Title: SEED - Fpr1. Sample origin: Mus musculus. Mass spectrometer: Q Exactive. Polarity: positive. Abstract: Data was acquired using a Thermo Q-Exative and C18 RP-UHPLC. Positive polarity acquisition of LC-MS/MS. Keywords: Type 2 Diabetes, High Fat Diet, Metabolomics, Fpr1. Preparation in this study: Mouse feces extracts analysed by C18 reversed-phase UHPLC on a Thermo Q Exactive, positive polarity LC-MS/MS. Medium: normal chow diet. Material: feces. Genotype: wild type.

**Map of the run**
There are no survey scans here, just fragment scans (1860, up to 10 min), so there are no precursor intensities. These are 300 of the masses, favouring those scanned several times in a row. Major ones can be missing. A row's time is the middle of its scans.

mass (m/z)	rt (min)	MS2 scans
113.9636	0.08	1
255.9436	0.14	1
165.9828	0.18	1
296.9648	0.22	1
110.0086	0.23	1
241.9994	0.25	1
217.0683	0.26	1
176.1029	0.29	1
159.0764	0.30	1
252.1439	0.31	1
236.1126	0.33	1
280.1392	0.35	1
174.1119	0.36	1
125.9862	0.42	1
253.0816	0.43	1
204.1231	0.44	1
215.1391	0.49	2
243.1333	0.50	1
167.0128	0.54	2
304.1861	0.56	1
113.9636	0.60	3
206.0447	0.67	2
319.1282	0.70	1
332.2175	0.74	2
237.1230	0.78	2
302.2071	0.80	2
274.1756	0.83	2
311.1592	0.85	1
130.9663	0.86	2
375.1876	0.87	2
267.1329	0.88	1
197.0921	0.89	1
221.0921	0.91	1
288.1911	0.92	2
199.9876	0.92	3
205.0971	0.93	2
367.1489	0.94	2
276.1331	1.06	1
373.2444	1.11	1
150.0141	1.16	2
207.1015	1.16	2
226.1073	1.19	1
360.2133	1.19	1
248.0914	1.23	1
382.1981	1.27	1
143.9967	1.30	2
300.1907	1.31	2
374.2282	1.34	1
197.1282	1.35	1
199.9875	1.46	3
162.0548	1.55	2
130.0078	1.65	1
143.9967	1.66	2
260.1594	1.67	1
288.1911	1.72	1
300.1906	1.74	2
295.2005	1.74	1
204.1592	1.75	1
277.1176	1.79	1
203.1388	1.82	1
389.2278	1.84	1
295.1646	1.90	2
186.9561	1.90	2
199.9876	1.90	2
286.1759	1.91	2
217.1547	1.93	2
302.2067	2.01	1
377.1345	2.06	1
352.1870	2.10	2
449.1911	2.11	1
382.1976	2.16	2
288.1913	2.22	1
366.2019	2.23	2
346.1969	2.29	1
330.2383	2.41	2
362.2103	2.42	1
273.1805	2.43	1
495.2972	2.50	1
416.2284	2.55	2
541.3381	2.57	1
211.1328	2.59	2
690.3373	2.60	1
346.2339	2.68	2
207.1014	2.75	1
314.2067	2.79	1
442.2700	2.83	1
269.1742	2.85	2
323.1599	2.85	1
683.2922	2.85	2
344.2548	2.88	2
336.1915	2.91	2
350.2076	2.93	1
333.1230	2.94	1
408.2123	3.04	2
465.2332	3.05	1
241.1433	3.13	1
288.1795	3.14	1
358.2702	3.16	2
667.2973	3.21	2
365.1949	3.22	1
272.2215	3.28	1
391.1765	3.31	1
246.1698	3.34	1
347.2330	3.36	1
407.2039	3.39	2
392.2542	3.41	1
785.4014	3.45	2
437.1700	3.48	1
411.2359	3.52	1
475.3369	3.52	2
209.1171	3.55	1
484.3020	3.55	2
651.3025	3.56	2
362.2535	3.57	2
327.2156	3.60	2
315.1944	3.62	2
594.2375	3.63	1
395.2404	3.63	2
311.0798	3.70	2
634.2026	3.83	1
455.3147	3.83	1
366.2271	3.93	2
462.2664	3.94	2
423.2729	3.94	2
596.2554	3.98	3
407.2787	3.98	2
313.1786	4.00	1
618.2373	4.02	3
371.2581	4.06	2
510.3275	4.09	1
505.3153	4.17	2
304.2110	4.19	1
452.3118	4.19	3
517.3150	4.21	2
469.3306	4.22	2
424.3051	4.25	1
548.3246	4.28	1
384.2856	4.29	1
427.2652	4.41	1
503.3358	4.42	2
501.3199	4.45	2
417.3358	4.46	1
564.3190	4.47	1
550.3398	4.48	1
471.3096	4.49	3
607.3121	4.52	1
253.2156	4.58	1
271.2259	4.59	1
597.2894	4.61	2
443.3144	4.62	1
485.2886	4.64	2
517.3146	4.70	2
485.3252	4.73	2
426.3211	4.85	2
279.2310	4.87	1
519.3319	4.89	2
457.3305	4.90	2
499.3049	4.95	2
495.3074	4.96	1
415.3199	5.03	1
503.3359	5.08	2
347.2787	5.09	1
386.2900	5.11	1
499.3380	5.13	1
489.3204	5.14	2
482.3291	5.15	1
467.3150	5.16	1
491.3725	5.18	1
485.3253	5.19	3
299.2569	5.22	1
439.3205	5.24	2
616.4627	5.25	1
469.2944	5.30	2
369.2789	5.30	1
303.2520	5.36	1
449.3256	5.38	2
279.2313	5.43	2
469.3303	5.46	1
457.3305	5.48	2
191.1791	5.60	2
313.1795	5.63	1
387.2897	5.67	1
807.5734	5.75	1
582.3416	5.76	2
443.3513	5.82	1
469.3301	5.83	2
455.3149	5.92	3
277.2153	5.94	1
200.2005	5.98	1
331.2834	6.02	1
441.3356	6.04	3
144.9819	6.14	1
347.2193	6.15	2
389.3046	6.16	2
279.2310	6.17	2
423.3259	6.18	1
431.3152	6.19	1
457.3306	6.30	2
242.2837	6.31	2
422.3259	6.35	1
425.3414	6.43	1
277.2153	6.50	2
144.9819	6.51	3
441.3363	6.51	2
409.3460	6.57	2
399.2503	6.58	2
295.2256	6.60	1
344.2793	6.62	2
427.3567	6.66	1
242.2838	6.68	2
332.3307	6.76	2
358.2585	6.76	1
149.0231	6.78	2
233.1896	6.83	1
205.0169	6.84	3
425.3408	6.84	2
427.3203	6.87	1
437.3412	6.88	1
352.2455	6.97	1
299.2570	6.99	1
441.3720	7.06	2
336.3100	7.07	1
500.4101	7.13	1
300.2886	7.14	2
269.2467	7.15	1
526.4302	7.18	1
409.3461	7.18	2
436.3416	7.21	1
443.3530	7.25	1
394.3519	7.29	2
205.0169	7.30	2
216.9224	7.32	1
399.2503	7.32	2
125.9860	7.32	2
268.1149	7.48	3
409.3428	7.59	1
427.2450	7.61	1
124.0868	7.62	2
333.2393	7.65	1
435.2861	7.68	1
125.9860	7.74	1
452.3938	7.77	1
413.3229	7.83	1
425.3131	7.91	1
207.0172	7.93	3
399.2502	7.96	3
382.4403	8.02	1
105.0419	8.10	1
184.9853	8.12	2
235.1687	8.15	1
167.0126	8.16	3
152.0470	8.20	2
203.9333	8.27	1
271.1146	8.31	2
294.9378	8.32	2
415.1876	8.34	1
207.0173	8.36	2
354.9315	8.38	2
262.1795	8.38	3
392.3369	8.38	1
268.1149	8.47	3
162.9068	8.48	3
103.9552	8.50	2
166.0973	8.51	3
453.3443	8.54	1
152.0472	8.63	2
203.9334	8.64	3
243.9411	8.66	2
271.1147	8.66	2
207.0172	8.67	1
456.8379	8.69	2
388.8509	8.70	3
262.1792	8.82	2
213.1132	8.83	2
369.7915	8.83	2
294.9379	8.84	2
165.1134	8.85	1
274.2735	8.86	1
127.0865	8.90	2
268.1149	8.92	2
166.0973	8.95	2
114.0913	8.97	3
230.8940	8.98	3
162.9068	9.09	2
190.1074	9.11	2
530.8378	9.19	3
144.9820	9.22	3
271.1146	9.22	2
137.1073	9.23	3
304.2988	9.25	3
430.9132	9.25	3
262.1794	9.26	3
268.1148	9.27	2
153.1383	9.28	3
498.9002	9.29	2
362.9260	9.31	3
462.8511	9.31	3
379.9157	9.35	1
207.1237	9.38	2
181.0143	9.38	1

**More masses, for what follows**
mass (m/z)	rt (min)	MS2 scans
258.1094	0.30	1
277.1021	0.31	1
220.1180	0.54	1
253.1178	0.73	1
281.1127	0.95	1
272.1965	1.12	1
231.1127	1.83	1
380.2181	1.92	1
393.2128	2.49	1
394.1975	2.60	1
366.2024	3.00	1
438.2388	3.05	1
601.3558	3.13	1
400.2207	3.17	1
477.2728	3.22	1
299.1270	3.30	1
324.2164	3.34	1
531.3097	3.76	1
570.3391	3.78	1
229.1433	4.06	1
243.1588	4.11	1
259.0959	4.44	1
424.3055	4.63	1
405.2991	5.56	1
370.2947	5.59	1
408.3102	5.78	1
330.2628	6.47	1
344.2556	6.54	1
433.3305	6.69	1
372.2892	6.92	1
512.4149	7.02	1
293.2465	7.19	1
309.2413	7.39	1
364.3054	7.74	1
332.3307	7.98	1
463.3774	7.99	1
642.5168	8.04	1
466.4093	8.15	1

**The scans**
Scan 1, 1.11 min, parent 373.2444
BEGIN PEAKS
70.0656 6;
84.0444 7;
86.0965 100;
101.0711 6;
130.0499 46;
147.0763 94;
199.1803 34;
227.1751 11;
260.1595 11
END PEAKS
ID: [M+H]+ of C17H32N4O5; a weak lead is Ile-Ile-Gln, CCC(C)C(N)C(=O)NC(C(=O)NC(CCC(N)=O)C(=O)O)C(C)CC or something close to it.
Candidates for C17H32N4O5 [M+H]+, with the chance of each:
Ile-Ile-Gln, CCC(C)C(N)C(=O)NC(C(=O)NC(CCC(N)=O)C(=O)O)C(C)CC 0.12
Ile-Leu-Gln, CCC(C)C(N)C(=O)NC(CC(C)C)C(=O)NC(CCC(N)=O)C(=O)O 0.04
Leu-Leu-Gln, CC(C)CC(N)C(=O)NC(CC(C)C)C(=O)NC(CCC(N)=O)C(=O)O 0.03
other 0.81

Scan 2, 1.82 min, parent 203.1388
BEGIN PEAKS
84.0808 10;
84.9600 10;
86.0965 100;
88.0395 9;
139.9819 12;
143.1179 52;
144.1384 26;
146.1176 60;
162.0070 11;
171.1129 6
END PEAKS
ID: [M+H]+ of C9H18N2O3; a weak lead is methyl (2S)-2-[(2-aminoacetyl)amino]-4-methylpentanoate, COC(=O)C(CC(C)C)NC(=O)CN or something close to it. Class: Carboxylic acids and derivatives.

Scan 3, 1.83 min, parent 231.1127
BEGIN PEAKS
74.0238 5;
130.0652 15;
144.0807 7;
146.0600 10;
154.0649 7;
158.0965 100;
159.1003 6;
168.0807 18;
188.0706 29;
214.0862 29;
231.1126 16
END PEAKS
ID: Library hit: Tetrahydroharman-3-carboxylic acid; C13H14N2O2; [M+H]+; CC1NC(C(=O)O)Cc2c1[nH]c1ccccc21. (Alkaloids and derivatives > Harmala alkaloids)

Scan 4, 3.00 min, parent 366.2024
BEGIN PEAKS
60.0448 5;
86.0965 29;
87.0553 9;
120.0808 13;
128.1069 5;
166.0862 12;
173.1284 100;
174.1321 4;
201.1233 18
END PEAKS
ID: [M+H]+ of C18H27N3O5; a weak lead is Ser-Leu-Phe, CC(C)CC(NC(=O)C(N)CO)C(=O)NC(Cc1ccccc1)C(=O)O or something close to it. Class: Polypeptides.
Candidates for C18H27N3O5 [M+H]+, with the chance of each:
Ser-Leu-Phe, CC(C)CC(NC(=O)C(N)CO)C(=O)NC(Cc1ccccc1)C(=O)O 0.26
Ser-Ile-Phe, CCC(C)C(NC(=O)C(N)CO)C(=O)NC(Cc1ccccc1)C(=O)O 0.07
other 0.67

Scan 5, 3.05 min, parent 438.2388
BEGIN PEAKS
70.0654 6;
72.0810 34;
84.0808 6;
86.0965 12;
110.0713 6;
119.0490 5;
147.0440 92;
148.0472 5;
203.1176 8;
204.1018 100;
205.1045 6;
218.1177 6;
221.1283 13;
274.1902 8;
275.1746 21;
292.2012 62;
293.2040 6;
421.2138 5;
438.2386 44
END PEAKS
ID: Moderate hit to Dicoumaroyl Spermidine, O=C(C=Cc1ccc(O)cc1)NCCCCNCCCNC(=O)C=Cc1ccc(O)cc1; C25H31N3O4 as [M+H]+. The formula is firmer than the structure. Class: Benzenoids > Benzene and substituted derivatives.

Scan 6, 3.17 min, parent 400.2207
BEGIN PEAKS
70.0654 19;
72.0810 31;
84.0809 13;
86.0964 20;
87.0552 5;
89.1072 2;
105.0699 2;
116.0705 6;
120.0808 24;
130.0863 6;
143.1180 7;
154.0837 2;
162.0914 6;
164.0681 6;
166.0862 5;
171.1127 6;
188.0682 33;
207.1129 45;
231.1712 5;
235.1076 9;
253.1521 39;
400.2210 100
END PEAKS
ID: [M+Na]+ of C20H31N3O4; a weak lead is Ile-Val-Phe, CCC(C)C(N)C(=O)NC(C(=O)NC(Cc1ccccc1)C(=O)O)C(C)C or something close to it. Class: Polypeptides.

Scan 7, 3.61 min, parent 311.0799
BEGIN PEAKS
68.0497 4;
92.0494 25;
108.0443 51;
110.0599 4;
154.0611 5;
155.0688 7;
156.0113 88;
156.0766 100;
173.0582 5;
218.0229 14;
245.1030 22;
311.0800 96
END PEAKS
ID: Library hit: Sulfadimethoxine; C12H14N4O4S; [M+H]+; c1(S(=O)(=O)Nc2cc(OC)nc(OC)n2)ccc(N)cc1. Could also be Sulfadoxine (COc1ncnc(NS(=O)(=O)c2ccc(N)cc2)c1OC). (Benzene and substituted derivatives)

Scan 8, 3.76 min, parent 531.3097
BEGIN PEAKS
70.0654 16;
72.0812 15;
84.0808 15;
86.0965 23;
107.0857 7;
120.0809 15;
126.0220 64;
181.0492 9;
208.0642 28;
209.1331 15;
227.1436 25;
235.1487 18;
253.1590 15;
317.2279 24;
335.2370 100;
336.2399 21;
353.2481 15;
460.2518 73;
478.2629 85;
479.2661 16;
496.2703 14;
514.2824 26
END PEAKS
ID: [M+NH4]+ of C26H43NO7S; a weak lead is 7-oxo-taurodeoxycholate, CC(CCC(=O)NCCS(=O)(=O)O)C1CCC2C3C(=O)CC4CC(O)CCC4(C)C3CC(O)C12C or something close to it. Class: Steroids and steroid derivatives.
Candidates for C26H43NO7S [M+NH4]+, with the chance of each:
7-oxo-taurodeoxycholate, CC(CCC(=O)NCCS(=O)(=O)O)C1CCC2C3C(=O)CC4CC(O)CCC4(C)C3CC(O)C12C 0.39
other 0.61

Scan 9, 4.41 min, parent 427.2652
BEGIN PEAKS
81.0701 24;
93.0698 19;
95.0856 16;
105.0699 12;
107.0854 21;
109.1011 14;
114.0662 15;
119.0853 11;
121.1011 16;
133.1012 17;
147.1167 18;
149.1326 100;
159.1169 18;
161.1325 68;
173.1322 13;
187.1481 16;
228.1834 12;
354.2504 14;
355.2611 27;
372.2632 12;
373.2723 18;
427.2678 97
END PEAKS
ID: Probably MG 18:1;O3, C21H40O7, as [M+Na]+. This ion alone may not settle the call.

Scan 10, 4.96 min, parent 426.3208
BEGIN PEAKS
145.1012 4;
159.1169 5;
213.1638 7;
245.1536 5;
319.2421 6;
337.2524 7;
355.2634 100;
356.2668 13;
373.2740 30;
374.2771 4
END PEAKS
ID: [M+NH4]+, C24H40O5, C(CC(C)C1CCC2C3C(O)CC4CC(O)CCC4(C)C3CC(O)C12C)C(=O)O, cholic acid [level 2]. (Lipids and lipid-like molecules > Steroids and steroid derivatives)

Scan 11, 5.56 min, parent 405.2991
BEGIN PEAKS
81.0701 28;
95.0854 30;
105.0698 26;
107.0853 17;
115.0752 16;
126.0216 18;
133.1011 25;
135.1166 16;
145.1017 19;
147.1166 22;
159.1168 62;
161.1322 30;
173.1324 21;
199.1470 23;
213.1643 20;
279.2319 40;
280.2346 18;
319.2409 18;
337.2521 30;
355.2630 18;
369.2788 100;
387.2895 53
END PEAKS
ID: [M+H]+ of C25H40O4; a weak lead is COC(=O)CCC(C)C1CCC2C3CC(=O)C4CC(O)CCC4(C)C3CCC12C or something close to it. Class: Steroids and steroid derivatives.

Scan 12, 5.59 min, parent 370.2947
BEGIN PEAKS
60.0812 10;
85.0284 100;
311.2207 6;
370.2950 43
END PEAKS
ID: Fragments are those of a acylcarnitine. Mass fits CAR 14:1, C21H39NO4, as [M+H]+. The chain is known only by its carbons and double bonds.

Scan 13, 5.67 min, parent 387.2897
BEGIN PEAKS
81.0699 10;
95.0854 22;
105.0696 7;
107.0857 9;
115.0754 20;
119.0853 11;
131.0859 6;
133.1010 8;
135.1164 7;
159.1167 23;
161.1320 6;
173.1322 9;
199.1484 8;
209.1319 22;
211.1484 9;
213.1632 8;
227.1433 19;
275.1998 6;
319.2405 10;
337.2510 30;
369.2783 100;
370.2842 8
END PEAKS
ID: [M+H-2H2O]+ of C25H42O5: Cholic Acid, Methyl Ester, COC(=O)CCC(C)C1CCC2C3C(O)CC4CC(O)CCC4(C)C3CC(O)C12C. Class: Steroids and steroid derivatives.
Candidates for C25H42O5 [M+H-2H2O]+, with the chance of each:
Cholic Acid, Methyl Ester, COC(=O)CCC(C)C1CCC2C3C(O)CC4CC(O)CCC4(C)C3CC(O)C12C 0.91
other 0.09

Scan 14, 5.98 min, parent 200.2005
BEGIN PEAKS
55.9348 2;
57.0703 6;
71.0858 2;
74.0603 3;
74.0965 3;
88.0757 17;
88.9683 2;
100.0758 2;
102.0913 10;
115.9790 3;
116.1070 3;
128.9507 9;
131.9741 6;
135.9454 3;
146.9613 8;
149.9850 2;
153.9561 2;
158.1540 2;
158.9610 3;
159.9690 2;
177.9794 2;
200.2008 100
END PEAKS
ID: [M+H]+ of C12H25NO; a weak lead is Dodecanamide, CCCCCCCCCCCC(N)=O or something close to it.

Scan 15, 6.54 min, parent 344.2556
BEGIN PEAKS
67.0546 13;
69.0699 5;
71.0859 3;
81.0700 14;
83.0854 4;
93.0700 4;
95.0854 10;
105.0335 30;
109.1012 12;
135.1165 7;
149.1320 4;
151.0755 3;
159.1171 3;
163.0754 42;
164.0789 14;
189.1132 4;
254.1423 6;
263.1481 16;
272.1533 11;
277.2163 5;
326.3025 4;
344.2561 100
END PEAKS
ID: A weak lead: NAE 18:3, C20H35NO2, [M+Na]+. This ion alone may not settle the call.

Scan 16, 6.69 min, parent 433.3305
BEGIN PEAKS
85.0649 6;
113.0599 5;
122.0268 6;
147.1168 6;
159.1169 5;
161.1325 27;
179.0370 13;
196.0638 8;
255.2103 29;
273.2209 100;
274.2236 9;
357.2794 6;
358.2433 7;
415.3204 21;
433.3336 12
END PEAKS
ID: [M+H]+ of C27H44O4; a weak lead is Barbourgenin, CC1C2C(CC3C4CCC5CC(O)CCC5(C)C4CCC32C)OC12CCC(CO)CO2 or something close to it.

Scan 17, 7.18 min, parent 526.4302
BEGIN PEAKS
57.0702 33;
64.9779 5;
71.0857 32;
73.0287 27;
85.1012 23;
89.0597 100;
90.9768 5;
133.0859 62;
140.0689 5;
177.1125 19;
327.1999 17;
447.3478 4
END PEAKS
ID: [M+NH4]+ of C27H56O8; a weak lead is CCCCCCCCCCCCCOCCOCCOCCOCCOCCOCCOCCO or something close to it. Class: Organooxygen compounds.

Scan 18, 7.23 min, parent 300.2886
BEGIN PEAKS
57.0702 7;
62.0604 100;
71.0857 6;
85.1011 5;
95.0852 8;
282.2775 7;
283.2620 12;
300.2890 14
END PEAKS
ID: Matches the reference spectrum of Palmitoylethanolamide. Formula C18H37NO2, ion [M+H]+, structure CCCCCCCCCCCCCCCC(=O)NCCO. The spectrum does not place double bonds or branches. Belongs to Organic acids and derivatives > Carboximidic acids and derivatives.

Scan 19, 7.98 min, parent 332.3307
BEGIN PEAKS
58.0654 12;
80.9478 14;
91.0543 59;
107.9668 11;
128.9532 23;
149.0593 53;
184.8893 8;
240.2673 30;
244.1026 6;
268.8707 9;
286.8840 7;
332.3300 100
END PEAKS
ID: [M]+ of C23H42N: Benzyl-dimethyl-tetradecylammonium, CCCCCCCCCCCCCC[N+](C)(C)Cc1ccccc1, or an isomer much like it.

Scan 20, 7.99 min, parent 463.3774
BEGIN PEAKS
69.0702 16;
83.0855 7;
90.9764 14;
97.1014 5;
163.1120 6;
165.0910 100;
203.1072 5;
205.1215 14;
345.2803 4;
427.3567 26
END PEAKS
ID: [M+H]+ of C29H50O4; a weak lead is Cc1c(C)c2c(c(C)c1O)CCC(C)(CCCC(C)CCCC(C)(O)CCCC(C)(C)O)O2 or something close to it. Class: Prenol lipids.
Candidates for C29H50O4 [M+H]+, with the chance of each:
Cc1c(C)c2c(c(C)c1O)CCC(C)(CCCC(C)CCCC(C)(O)CCCC(C)(C)O)O2 0.15
Cc1c(C)c2c(c(C)c1O)CCC(C)(CCCC(C)CC(O)CC(C)CCCC(C)(C)O)O2 0.05
other 0.80

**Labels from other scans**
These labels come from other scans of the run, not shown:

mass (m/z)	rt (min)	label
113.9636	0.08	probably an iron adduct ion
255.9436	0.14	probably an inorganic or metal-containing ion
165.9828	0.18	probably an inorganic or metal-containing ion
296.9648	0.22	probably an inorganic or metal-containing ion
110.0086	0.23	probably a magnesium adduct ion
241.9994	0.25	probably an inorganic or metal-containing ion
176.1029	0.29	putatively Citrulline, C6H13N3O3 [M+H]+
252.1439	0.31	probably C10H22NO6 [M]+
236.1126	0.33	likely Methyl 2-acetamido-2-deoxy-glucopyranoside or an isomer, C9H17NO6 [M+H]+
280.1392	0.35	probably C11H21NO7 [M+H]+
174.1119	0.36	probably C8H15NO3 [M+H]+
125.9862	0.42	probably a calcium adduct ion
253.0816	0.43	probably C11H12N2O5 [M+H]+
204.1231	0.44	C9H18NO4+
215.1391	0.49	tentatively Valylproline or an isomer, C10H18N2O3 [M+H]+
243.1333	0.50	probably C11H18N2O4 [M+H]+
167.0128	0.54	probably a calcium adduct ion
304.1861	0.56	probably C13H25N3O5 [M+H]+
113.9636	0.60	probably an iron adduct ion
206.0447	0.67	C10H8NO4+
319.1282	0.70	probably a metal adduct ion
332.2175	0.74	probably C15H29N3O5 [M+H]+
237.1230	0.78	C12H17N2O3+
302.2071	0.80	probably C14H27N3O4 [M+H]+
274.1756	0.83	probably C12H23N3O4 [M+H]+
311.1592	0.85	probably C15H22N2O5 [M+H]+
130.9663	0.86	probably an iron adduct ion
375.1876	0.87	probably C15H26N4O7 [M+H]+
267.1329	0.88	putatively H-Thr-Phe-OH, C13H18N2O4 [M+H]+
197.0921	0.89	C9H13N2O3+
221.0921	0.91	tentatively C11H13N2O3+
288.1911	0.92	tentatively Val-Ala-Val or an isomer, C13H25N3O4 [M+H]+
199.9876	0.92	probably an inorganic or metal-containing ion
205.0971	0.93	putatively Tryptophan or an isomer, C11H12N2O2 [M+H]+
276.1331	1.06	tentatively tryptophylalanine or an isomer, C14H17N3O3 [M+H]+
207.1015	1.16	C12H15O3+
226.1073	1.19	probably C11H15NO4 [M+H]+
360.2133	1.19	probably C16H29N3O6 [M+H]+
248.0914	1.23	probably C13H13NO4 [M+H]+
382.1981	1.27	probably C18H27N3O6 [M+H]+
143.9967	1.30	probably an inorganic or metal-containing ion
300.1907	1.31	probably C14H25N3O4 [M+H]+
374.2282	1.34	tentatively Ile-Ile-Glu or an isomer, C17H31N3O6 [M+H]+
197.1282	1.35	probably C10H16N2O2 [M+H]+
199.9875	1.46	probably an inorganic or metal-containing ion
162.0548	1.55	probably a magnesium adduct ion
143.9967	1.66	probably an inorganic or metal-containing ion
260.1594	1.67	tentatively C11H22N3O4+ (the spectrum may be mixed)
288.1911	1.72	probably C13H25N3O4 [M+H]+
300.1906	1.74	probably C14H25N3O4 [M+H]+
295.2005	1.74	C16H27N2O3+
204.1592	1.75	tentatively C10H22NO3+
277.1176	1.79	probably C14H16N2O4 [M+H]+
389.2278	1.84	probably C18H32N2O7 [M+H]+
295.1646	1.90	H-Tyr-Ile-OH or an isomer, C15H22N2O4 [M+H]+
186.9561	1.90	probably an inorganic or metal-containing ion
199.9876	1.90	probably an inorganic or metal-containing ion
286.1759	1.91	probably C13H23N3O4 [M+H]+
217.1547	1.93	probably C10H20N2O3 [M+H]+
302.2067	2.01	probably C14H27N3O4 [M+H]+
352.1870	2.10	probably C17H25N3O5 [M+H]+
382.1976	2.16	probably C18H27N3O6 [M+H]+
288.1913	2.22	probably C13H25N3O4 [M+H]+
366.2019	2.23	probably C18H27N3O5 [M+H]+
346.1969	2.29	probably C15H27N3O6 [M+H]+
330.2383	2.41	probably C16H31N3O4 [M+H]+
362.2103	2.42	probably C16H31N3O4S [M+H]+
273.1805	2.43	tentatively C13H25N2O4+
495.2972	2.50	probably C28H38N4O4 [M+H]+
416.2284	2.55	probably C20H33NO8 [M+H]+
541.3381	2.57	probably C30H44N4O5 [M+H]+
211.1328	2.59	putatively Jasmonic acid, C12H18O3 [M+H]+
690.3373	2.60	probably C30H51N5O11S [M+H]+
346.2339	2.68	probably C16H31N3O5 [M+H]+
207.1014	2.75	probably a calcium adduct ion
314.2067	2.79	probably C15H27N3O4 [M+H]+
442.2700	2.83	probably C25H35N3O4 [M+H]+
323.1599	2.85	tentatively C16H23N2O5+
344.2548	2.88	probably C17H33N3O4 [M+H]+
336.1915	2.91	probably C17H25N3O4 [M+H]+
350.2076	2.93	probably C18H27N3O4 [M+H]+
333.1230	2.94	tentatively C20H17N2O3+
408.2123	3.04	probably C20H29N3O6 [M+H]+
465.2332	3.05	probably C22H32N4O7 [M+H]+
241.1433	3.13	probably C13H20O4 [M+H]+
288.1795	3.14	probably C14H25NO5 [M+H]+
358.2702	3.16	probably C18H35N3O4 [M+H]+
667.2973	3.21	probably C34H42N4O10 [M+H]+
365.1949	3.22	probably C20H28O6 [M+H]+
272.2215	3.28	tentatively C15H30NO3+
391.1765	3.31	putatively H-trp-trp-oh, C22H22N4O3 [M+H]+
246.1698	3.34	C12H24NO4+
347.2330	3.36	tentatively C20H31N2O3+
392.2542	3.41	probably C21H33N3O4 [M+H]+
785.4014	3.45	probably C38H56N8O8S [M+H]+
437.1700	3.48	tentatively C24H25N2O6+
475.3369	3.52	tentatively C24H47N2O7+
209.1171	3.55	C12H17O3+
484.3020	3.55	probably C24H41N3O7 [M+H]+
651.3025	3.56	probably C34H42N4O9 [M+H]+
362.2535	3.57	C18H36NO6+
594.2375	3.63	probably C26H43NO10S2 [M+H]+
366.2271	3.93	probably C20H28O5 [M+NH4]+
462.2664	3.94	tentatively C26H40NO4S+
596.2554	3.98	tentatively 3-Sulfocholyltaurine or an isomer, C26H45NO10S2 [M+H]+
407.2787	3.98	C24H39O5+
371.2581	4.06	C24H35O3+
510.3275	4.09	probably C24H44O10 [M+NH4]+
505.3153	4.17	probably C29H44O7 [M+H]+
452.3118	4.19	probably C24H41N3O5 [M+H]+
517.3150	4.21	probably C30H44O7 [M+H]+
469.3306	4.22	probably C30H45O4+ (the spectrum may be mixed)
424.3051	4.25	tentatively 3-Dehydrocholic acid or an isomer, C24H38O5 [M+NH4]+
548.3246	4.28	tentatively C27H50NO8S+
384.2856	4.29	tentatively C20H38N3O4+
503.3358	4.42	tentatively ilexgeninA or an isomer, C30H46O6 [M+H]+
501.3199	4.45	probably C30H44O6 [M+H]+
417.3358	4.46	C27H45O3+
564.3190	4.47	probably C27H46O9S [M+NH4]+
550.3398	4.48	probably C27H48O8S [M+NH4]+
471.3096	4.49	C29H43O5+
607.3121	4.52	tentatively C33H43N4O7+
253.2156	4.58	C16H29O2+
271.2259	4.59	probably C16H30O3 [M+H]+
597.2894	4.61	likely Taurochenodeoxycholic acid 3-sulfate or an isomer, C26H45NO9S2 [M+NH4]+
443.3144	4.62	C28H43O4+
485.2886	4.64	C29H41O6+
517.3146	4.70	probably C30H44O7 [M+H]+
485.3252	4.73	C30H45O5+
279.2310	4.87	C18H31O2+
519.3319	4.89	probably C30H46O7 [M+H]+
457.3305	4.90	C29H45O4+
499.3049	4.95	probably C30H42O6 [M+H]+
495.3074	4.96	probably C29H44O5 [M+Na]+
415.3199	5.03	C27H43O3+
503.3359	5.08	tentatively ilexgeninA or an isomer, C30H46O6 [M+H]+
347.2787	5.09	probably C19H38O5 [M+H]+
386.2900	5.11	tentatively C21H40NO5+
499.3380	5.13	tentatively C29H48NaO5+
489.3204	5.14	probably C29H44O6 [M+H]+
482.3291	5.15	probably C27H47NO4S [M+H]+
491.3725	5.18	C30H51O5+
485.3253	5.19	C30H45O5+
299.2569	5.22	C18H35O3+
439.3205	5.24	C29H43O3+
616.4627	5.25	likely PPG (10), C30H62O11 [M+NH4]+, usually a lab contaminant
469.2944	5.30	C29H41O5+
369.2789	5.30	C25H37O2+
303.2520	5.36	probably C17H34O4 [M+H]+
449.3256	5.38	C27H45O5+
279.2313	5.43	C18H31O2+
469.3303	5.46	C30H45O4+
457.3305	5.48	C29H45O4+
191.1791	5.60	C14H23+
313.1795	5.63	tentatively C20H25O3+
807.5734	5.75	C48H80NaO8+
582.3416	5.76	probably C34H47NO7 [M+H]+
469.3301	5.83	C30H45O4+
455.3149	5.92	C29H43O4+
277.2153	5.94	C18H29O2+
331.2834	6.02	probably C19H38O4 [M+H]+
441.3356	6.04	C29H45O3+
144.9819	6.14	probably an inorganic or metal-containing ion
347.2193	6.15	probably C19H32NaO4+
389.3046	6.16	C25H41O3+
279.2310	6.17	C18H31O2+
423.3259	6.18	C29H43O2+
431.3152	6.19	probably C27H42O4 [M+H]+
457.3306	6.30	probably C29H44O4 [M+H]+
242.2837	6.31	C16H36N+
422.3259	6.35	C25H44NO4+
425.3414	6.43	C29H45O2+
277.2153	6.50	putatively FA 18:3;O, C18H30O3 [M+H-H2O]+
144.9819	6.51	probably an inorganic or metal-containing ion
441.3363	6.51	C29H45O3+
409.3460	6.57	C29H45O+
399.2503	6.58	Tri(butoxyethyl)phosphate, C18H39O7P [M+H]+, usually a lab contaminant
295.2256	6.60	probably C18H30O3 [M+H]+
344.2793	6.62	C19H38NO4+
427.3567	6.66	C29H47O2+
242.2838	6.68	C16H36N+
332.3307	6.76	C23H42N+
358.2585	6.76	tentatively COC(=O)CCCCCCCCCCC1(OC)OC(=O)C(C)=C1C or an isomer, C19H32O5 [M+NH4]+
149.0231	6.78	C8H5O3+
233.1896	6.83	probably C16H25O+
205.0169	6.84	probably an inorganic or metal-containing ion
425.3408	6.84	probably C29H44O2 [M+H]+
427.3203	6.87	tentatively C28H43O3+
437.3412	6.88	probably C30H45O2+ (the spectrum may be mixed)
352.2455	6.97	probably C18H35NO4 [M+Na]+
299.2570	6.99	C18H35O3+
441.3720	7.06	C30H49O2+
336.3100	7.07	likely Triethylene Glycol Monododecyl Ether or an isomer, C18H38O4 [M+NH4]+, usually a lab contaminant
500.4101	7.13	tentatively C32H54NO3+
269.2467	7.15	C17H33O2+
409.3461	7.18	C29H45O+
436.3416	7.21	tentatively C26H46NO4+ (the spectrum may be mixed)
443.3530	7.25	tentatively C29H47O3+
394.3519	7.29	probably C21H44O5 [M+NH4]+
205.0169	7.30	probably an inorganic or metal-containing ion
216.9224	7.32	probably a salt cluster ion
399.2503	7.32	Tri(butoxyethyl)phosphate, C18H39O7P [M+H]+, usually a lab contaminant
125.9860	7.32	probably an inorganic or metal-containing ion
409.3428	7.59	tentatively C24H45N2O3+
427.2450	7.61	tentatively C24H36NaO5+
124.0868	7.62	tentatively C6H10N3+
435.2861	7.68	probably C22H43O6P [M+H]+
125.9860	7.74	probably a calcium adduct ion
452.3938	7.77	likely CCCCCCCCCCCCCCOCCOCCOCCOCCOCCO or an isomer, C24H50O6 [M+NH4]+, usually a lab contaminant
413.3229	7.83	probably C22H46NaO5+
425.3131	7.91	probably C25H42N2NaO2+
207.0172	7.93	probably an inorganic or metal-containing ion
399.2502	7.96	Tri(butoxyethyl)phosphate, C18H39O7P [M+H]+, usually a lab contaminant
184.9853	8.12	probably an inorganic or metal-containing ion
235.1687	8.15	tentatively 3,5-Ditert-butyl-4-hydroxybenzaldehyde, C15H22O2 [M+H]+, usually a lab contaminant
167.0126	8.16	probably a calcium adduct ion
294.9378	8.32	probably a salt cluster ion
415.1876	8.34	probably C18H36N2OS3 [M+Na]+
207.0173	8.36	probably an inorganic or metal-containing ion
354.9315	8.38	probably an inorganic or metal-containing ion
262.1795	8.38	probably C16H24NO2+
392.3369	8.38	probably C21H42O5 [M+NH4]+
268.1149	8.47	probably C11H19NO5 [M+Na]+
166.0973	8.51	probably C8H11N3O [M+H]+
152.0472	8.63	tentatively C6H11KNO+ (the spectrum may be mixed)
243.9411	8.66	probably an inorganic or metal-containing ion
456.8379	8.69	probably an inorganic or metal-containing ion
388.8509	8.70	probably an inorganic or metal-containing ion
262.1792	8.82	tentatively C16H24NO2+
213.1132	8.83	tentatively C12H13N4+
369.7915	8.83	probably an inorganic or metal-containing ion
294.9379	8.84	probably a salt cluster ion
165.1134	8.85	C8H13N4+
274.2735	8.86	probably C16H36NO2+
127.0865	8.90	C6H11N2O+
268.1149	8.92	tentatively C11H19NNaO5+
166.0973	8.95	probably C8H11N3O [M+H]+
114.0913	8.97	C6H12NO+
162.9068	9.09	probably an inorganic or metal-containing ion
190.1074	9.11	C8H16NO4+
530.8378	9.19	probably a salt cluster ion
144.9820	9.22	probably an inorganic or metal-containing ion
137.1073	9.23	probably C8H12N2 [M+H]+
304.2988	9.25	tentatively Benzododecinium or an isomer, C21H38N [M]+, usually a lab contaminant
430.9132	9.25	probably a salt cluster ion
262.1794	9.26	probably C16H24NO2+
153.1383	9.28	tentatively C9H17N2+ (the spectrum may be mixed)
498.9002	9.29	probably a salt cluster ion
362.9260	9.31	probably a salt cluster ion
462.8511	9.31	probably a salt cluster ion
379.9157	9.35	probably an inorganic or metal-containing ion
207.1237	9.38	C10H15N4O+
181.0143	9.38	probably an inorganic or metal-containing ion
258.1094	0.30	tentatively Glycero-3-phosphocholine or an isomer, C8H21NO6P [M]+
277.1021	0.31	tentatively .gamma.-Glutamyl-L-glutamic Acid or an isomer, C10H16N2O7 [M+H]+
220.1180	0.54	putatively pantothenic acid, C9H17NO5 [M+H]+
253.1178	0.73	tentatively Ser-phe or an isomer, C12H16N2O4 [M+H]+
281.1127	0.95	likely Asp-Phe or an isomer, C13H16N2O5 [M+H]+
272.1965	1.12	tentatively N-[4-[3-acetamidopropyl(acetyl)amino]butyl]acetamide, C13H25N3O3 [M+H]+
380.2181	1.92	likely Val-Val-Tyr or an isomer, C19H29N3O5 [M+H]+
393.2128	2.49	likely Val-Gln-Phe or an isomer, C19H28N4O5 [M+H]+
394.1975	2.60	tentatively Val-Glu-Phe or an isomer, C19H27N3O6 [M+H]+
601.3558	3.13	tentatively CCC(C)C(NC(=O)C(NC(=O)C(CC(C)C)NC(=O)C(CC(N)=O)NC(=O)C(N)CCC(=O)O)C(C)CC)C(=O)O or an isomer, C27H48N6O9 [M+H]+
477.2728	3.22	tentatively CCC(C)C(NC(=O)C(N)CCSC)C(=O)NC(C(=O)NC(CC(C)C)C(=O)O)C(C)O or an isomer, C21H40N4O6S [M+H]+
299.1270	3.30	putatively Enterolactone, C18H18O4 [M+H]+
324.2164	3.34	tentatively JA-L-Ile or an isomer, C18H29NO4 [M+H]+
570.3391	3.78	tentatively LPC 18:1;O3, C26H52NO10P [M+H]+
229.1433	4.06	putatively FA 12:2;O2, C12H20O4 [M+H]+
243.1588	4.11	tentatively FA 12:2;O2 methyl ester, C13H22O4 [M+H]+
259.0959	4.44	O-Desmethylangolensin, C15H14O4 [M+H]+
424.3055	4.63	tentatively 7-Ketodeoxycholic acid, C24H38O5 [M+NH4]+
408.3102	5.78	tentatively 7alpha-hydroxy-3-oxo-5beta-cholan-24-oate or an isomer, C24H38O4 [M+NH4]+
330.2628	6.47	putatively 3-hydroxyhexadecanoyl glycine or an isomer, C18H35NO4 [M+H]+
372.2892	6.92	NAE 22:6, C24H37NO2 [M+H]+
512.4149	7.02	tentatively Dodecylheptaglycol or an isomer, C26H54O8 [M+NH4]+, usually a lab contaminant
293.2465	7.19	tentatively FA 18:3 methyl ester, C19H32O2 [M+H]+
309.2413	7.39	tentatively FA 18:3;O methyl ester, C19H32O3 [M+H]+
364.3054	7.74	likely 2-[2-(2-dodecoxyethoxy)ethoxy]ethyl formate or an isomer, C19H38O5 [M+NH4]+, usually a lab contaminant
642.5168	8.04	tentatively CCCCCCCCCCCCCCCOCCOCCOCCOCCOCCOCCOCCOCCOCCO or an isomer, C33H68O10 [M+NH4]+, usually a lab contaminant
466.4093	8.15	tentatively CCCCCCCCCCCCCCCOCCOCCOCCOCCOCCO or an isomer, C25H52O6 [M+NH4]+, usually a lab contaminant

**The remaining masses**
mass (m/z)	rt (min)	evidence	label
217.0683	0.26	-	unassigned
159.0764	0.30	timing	probably [M+H-NH3]+ of the molecule that gives 176.1029 (putatively Citrulline)
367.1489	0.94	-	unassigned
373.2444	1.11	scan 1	tentatively Ile-Ile-Gln or an isomer, C17H32N4O5 [M+H]+
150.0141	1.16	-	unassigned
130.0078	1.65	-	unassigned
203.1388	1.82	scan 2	tentatively methyl (2S)-2-[(2-aminoacetyl)amino]-4-methylpentanoate or an isomer, C9H18N2O3 [M+H]+
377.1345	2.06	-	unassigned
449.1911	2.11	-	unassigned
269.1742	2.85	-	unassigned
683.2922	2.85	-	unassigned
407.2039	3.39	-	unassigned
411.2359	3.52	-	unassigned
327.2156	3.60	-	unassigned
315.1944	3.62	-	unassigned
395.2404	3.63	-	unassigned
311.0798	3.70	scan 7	putatively Sulfadimethoxine or an isomer, C12H14N4O4S [M+H]+, often an added standard
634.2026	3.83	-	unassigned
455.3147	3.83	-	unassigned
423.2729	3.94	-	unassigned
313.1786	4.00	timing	probably [M+H-2H2O]+ of the molecule that gives 366.2271 (C20H28O5)
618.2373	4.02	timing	probably [M+Na]+ of the molecule that gives 596.2554 (tentatively 3-Sulfocholyltaurine or an isomer)
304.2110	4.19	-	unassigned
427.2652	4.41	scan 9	likely MG 18:1;O3, C21H40O7 [M+Na]+
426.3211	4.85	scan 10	putatively cholic acid, C24H40O5 [M+NH4]+
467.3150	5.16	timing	probably [M+H-2H2O]+ of the molecule that gives 503.3359 (tentatively ilexgeninA or an isomer)
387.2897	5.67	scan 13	Cholic Acid, Methyl Ester, C25H42O5 [M+H-2H2O]+
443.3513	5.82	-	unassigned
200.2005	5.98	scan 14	tentatively Dodecanamide or an isomer, C12H25NO [M+H]+, usually a lab contaminant
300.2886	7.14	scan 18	putatively Palmitoylethanolamide or an isomer, C18H37NO2 [M+H]+
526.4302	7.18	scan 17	tentatively CCCCCCCCCCCCCOCCOCCOCCOCCOCCOCCOCCO or an isomer, C27H56O8 [M+NH4]+, usually a lab contaminant
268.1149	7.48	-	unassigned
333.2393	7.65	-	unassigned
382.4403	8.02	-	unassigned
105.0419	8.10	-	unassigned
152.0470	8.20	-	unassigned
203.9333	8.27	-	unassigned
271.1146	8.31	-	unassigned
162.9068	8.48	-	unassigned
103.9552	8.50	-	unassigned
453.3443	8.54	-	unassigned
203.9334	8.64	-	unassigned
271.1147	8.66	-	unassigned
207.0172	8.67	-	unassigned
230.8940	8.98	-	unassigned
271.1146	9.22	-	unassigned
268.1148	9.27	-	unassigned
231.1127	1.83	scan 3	putatively Tetrahydroharman-3-carboxylic acid, C13H14N2O2 [M+H]+
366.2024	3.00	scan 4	tentatively Ser-Leu-Phe or an isomer, C18H27N3O5 [M+H]+
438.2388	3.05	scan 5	tentatively Dicoumaroyl Spermidine or an isomer, C25H31N3O4 [M+H]+
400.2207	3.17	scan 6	tentatively Ile-Val-Phe or an isomer, C20H31N3O4 [M+Na]+
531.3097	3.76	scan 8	tentatively 7-oxo-taurodeoxycholate or an isomer, C26H43NO7S [M+NH4]+
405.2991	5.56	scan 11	tentatively COC(=O)CCC(C)C1CCC2C3CC(=O)C4CC(O)CCC4(C)C3CCC12C or an isomer, C25H40O4 [M+H]+
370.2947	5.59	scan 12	CAR 14:1, C21H39NO4 [M+H]+
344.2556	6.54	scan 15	tentatively NAE 18:3, C20H35NO2 [M+Na]+
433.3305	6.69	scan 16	tentatively Barbourgenin or an isomer, C27H44O4 [M+H]+
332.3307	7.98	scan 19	likely Benzyl-dimethyl-tetradecylammonium or an isomer, C23H42N [M]+, usually a lab contaminant
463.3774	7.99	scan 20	tentatively Cc1c(C)c2c(c(C)c1O)CCC(C)(CCCC(C)CCCC(C)(O)CCCC(C)(C)O)O2 or an isomer, C29H50O4 [M+H]+

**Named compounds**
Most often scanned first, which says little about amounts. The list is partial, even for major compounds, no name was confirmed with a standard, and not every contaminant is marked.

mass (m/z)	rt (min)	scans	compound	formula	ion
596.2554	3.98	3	tentatively 3-Sulfocholyltaurine or an isomer	C26H45NO10S2	[M+H]+
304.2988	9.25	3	tentatively Benzododecinium or an isomer, usually a lab contaminant	C21H38N	[M]+
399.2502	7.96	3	Tri(butoxyethyl)phosphate, usually a lab contaminant	C18H39O7P	[M+H]+
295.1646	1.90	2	H-Tyr-Ile-OH or an isomer	C15H22N2O4	[M+H]+
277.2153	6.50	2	putatively FA 18:3;O	C18H30O3	[M+H-H2O]+
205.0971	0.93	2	putatively Tryptophan or an isomer	C11H12N2O2	[M+H]+
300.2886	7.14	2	putatively Palmitoylethanolamide or an isomer	C18H37NO2	[M+H]+
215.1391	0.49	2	tentatively Valylproline or an isomer	C10H18N2O3	[M+H]+
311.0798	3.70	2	putatively Sulfadimethoxine or an isomer, often an added standard	C12H14N4O4S	[M+H]+
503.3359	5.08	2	tentatively ilexgeninA or an isomer	C30H46O6	[M+H]+
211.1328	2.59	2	putatively Jasmonic acid	C12H18O3	[M+H]+
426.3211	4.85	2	putatively cholic acid	C24H40O5	[M+NH4]+
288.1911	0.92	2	tentatively Val-Ala-Val or an isomer	C13H25N3O4	[M+H]+
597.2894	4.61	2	likely Taurochenodeoxycholic acid 3-sulfate or an isomer	C26H45NO9S2	[M+NH4]+
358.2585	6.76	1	tentatively COC(=O)CCCCCCCCCCC1(OC)OC(=O)C(C)=C1C or an isomer	C19H32O5	[M+NH4]+
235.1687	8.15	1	tentatively 3,5-Ditert-butyl-4-hydroxybenzaldehyde, usually a lab contaminant	C15H22O2	[M+H]+
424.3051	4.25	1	tentatively 3-Dehydrocholic acid or an isomer	C24H38O5	[M+NH4]+
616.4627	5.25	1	likely PPG (10), usually a lab contaminant	C30H62O11	[M+NH4]+
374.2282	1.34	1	tentatively Ile-Ile-Glu or an isomer	C17H31N3O6	[M+H]+
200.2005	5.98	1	tentatively Dodecanamide or an isomer, usually a lab contaminant	C12H25NO	[M+H]+
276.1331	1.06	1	tentatively tryptophylalanine or an isomer	C14H17N3O3	[M+H]+
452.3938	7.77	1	likely CCCCCCCCCCCCCCOCCOCCOCCOCCOCCO or an isomer, usually a lab contaminant	C24H50O6	[M+NH4]+
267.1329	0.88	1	putatively H-Thr-Phe-OH	C13H18N2O4	[M+H]+
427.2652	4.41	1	likely MG 18:1;O3	C21H40O7	[M+Na]+
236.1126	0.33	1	likely Methyl 2-acetamido-2-deoxy-glucopyranoside or an isomer	C9H17NO6	[M+H]+
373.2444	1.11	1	tentatively Ile-Ile-Gln or an isomer	C17H32N4O5	[M+H]+
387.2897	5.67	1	Cholic Acid, Methyl Ester	C25H42O5	[M+H-2H2O]+
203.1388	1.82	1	tentatively methyl (2S)-2-[(2-aminoacetyl)amino]-4-methylpentanoate or an isomer	C9H18N2O3	[M+H]+
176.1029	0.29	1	putatively Citrulline	C6H13N3O3	[M+H]+
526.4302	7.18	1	tentatively CCCCCCCCCCCCCOCCOCCOCCOCCOCCOCCOCCO or an isomer, usually a lab contaminant	C27H56O8	[M+NH4]+
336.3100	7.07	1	likely Triethylene Glycol Monododecyl Ether or an isomer, usually a lab contaminant	C18H38O4	[M+NH4]+
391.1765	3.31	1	putatively H-trp-trp-oh	C22H22N4O3	[M+H]+
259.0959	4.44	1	O-Desmethylangolensin	C15H14O4	[M+H]+
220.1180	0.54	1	putatively pantothenic acid	C9H17NO5	[M+H]+
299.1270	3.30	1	putatively Enterolactone	C18H18O4	[M+H]+
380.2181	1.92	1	likely Val-Val-Tyr or an isomer	C19H29N3O5	[M+H]+
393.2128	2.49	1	likely Val-Gln-Phe or an isomer	C19H28N4O5	[M+H]+
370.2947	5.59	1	CAR 14:1	C21H39NO4	[M+H]+
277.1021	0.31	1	tentatively .gamma.-Glutamyl-L-glutamic Acid or an isomer	C10H16N2O7	[M+H]+
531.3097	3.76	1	tentatively 7-oxo-taurodeoxycholate or an isomer	C26H43NO7S	[M+NH4]+
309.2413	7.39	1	tentatively FA 18:3;O methyl ester	C19H32O3	[M+H]+
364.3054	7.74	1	likely 2-[2-(2-dodecoxyethoxy)ethoxy]ethyl formate or an isomer, usually a lab contaminant	C19H38O5	[M+NH4]+
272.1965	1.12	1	tentatively N-[4-[3-acetamidopropyl(acetyl)amino]butyl]acetamide	C13H25N3O3	[M+H]+
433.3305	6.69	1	tentatively Barbourgenin or an isomer	C27H44O4	[M+H]+
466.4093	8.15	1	tentatively CCCCCCCCCCCCCCCOCCOCCOCCOCCOCCO or an isomer, usually a lab contaminant	C25H52O6	[M+NH4]+
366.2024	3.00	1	tentatively Ser-Leu-Phe or an isomer	C18H27N3O5	[M+H]+
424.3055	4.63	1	tentatively 7-Ketodeoxycholic acid	C24H38O5	[M+NH4]+
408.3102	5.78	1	tentatively 7alpha-hydroxy-3-oxo-5beta-cholan-24-oate or an isomer	C24H38O4	[M+NH4]+
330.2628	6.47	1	putatively 3-hydroxyhexadecanoyl glycine or an isomer	C18H35NO4	[M+H]+
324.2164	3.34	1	tentatively JA-L-Ile or an isomer	C18H29NO4	[M+H]+
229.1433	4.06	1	putatively FA 12:2;O2	C12H20O4	[M+H]+
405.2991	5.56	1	tentatively COC(=O)CCC(C)C1CCC2C3CC(=O)C4CC(O)CCC4(C)C3CCC12C or an isomer	C25H40O4	[M+H]+
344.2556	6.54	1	tentatively NAE 18:3	C20H35NO2	[M+Na]+
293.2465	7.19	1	tentatively FA 18:3 methyl ester	C19H32O2	[M+H]+
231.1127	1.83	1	putatively Tetrahydroharman-3-carboxylic acid	C13H14N2O2	[M+H]+
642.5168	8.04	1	tentatively CCCCCCCCCCCCCCCOCCOCCOCCOCCOCCOCCOCCOCCOCCO or an isomer, usually a lab contaminant	C33H68O10	[M+NH4]+
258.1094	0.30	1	tentatively Glycero-3-phosphocholine or an isomer	C8H21NO6P	[M]+
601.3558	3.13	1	tentatively CCC(C)C(NC(=O)C(NC(=O)C(CC(C)C)NC(=O)C(CC(N)=O)NC(=O)C(N)CCC(=O)O)C(C)CC)C(=O)O or an isomer	C27H48N6O9	[M+H]+
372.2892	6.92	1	NAE 22:6	C24H37NO2	[M+H]+
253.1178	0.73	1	tentatively Ser-phe or an isomer	C12H16N2O4	[M+H]+
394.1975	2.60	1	tentatively Val-Glu-Phe or an isomer	C19H27N3O6	[M+H]+
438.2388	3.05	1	tentatively Dicoumaroyl Spermidine or an isomer	C25H31N3O4	[M+H]+
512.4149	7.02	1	tentatively Dodecylheptaglycol or an isomer, usually a lab contaminant	C26H54O8	[M+NH4]+
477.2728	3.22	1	tentatively CCC(C)C(NC(=O)C(N)CCSC)C(=O)NC(C(=O)NC(CC(C)C)C(=O)O)C(C)O or an isomer	C21H40N4O6S	[M+H]+
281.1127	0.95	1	likely Asp-Phe or an isomer	C13H16N2O5	[M+H]+
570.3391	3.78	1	tentatively LPC 18:1;O3	C26H52NO10P	[M+H]+
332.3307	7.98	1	likely Benzyl-dimethyl-tetradecylammonium or an isomer, usually a lab contaminant	C23H42N	[M]+
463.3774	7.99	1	tentatively Cc1c(C)c2c(c(C)c1O)CCC(C)(CCCC(C)CCCC(C)(O)CCCC(C)(C)O)O2 or an isomer	C29H50O4	[M+H]+
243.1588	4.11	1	tentatively FA 12:2;O2 methyl ester	C13H22O4	[M+H]+
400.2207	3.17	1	tentatively Ile-Val-Phe or an isomer	C20H31N3O4	[M+Na]+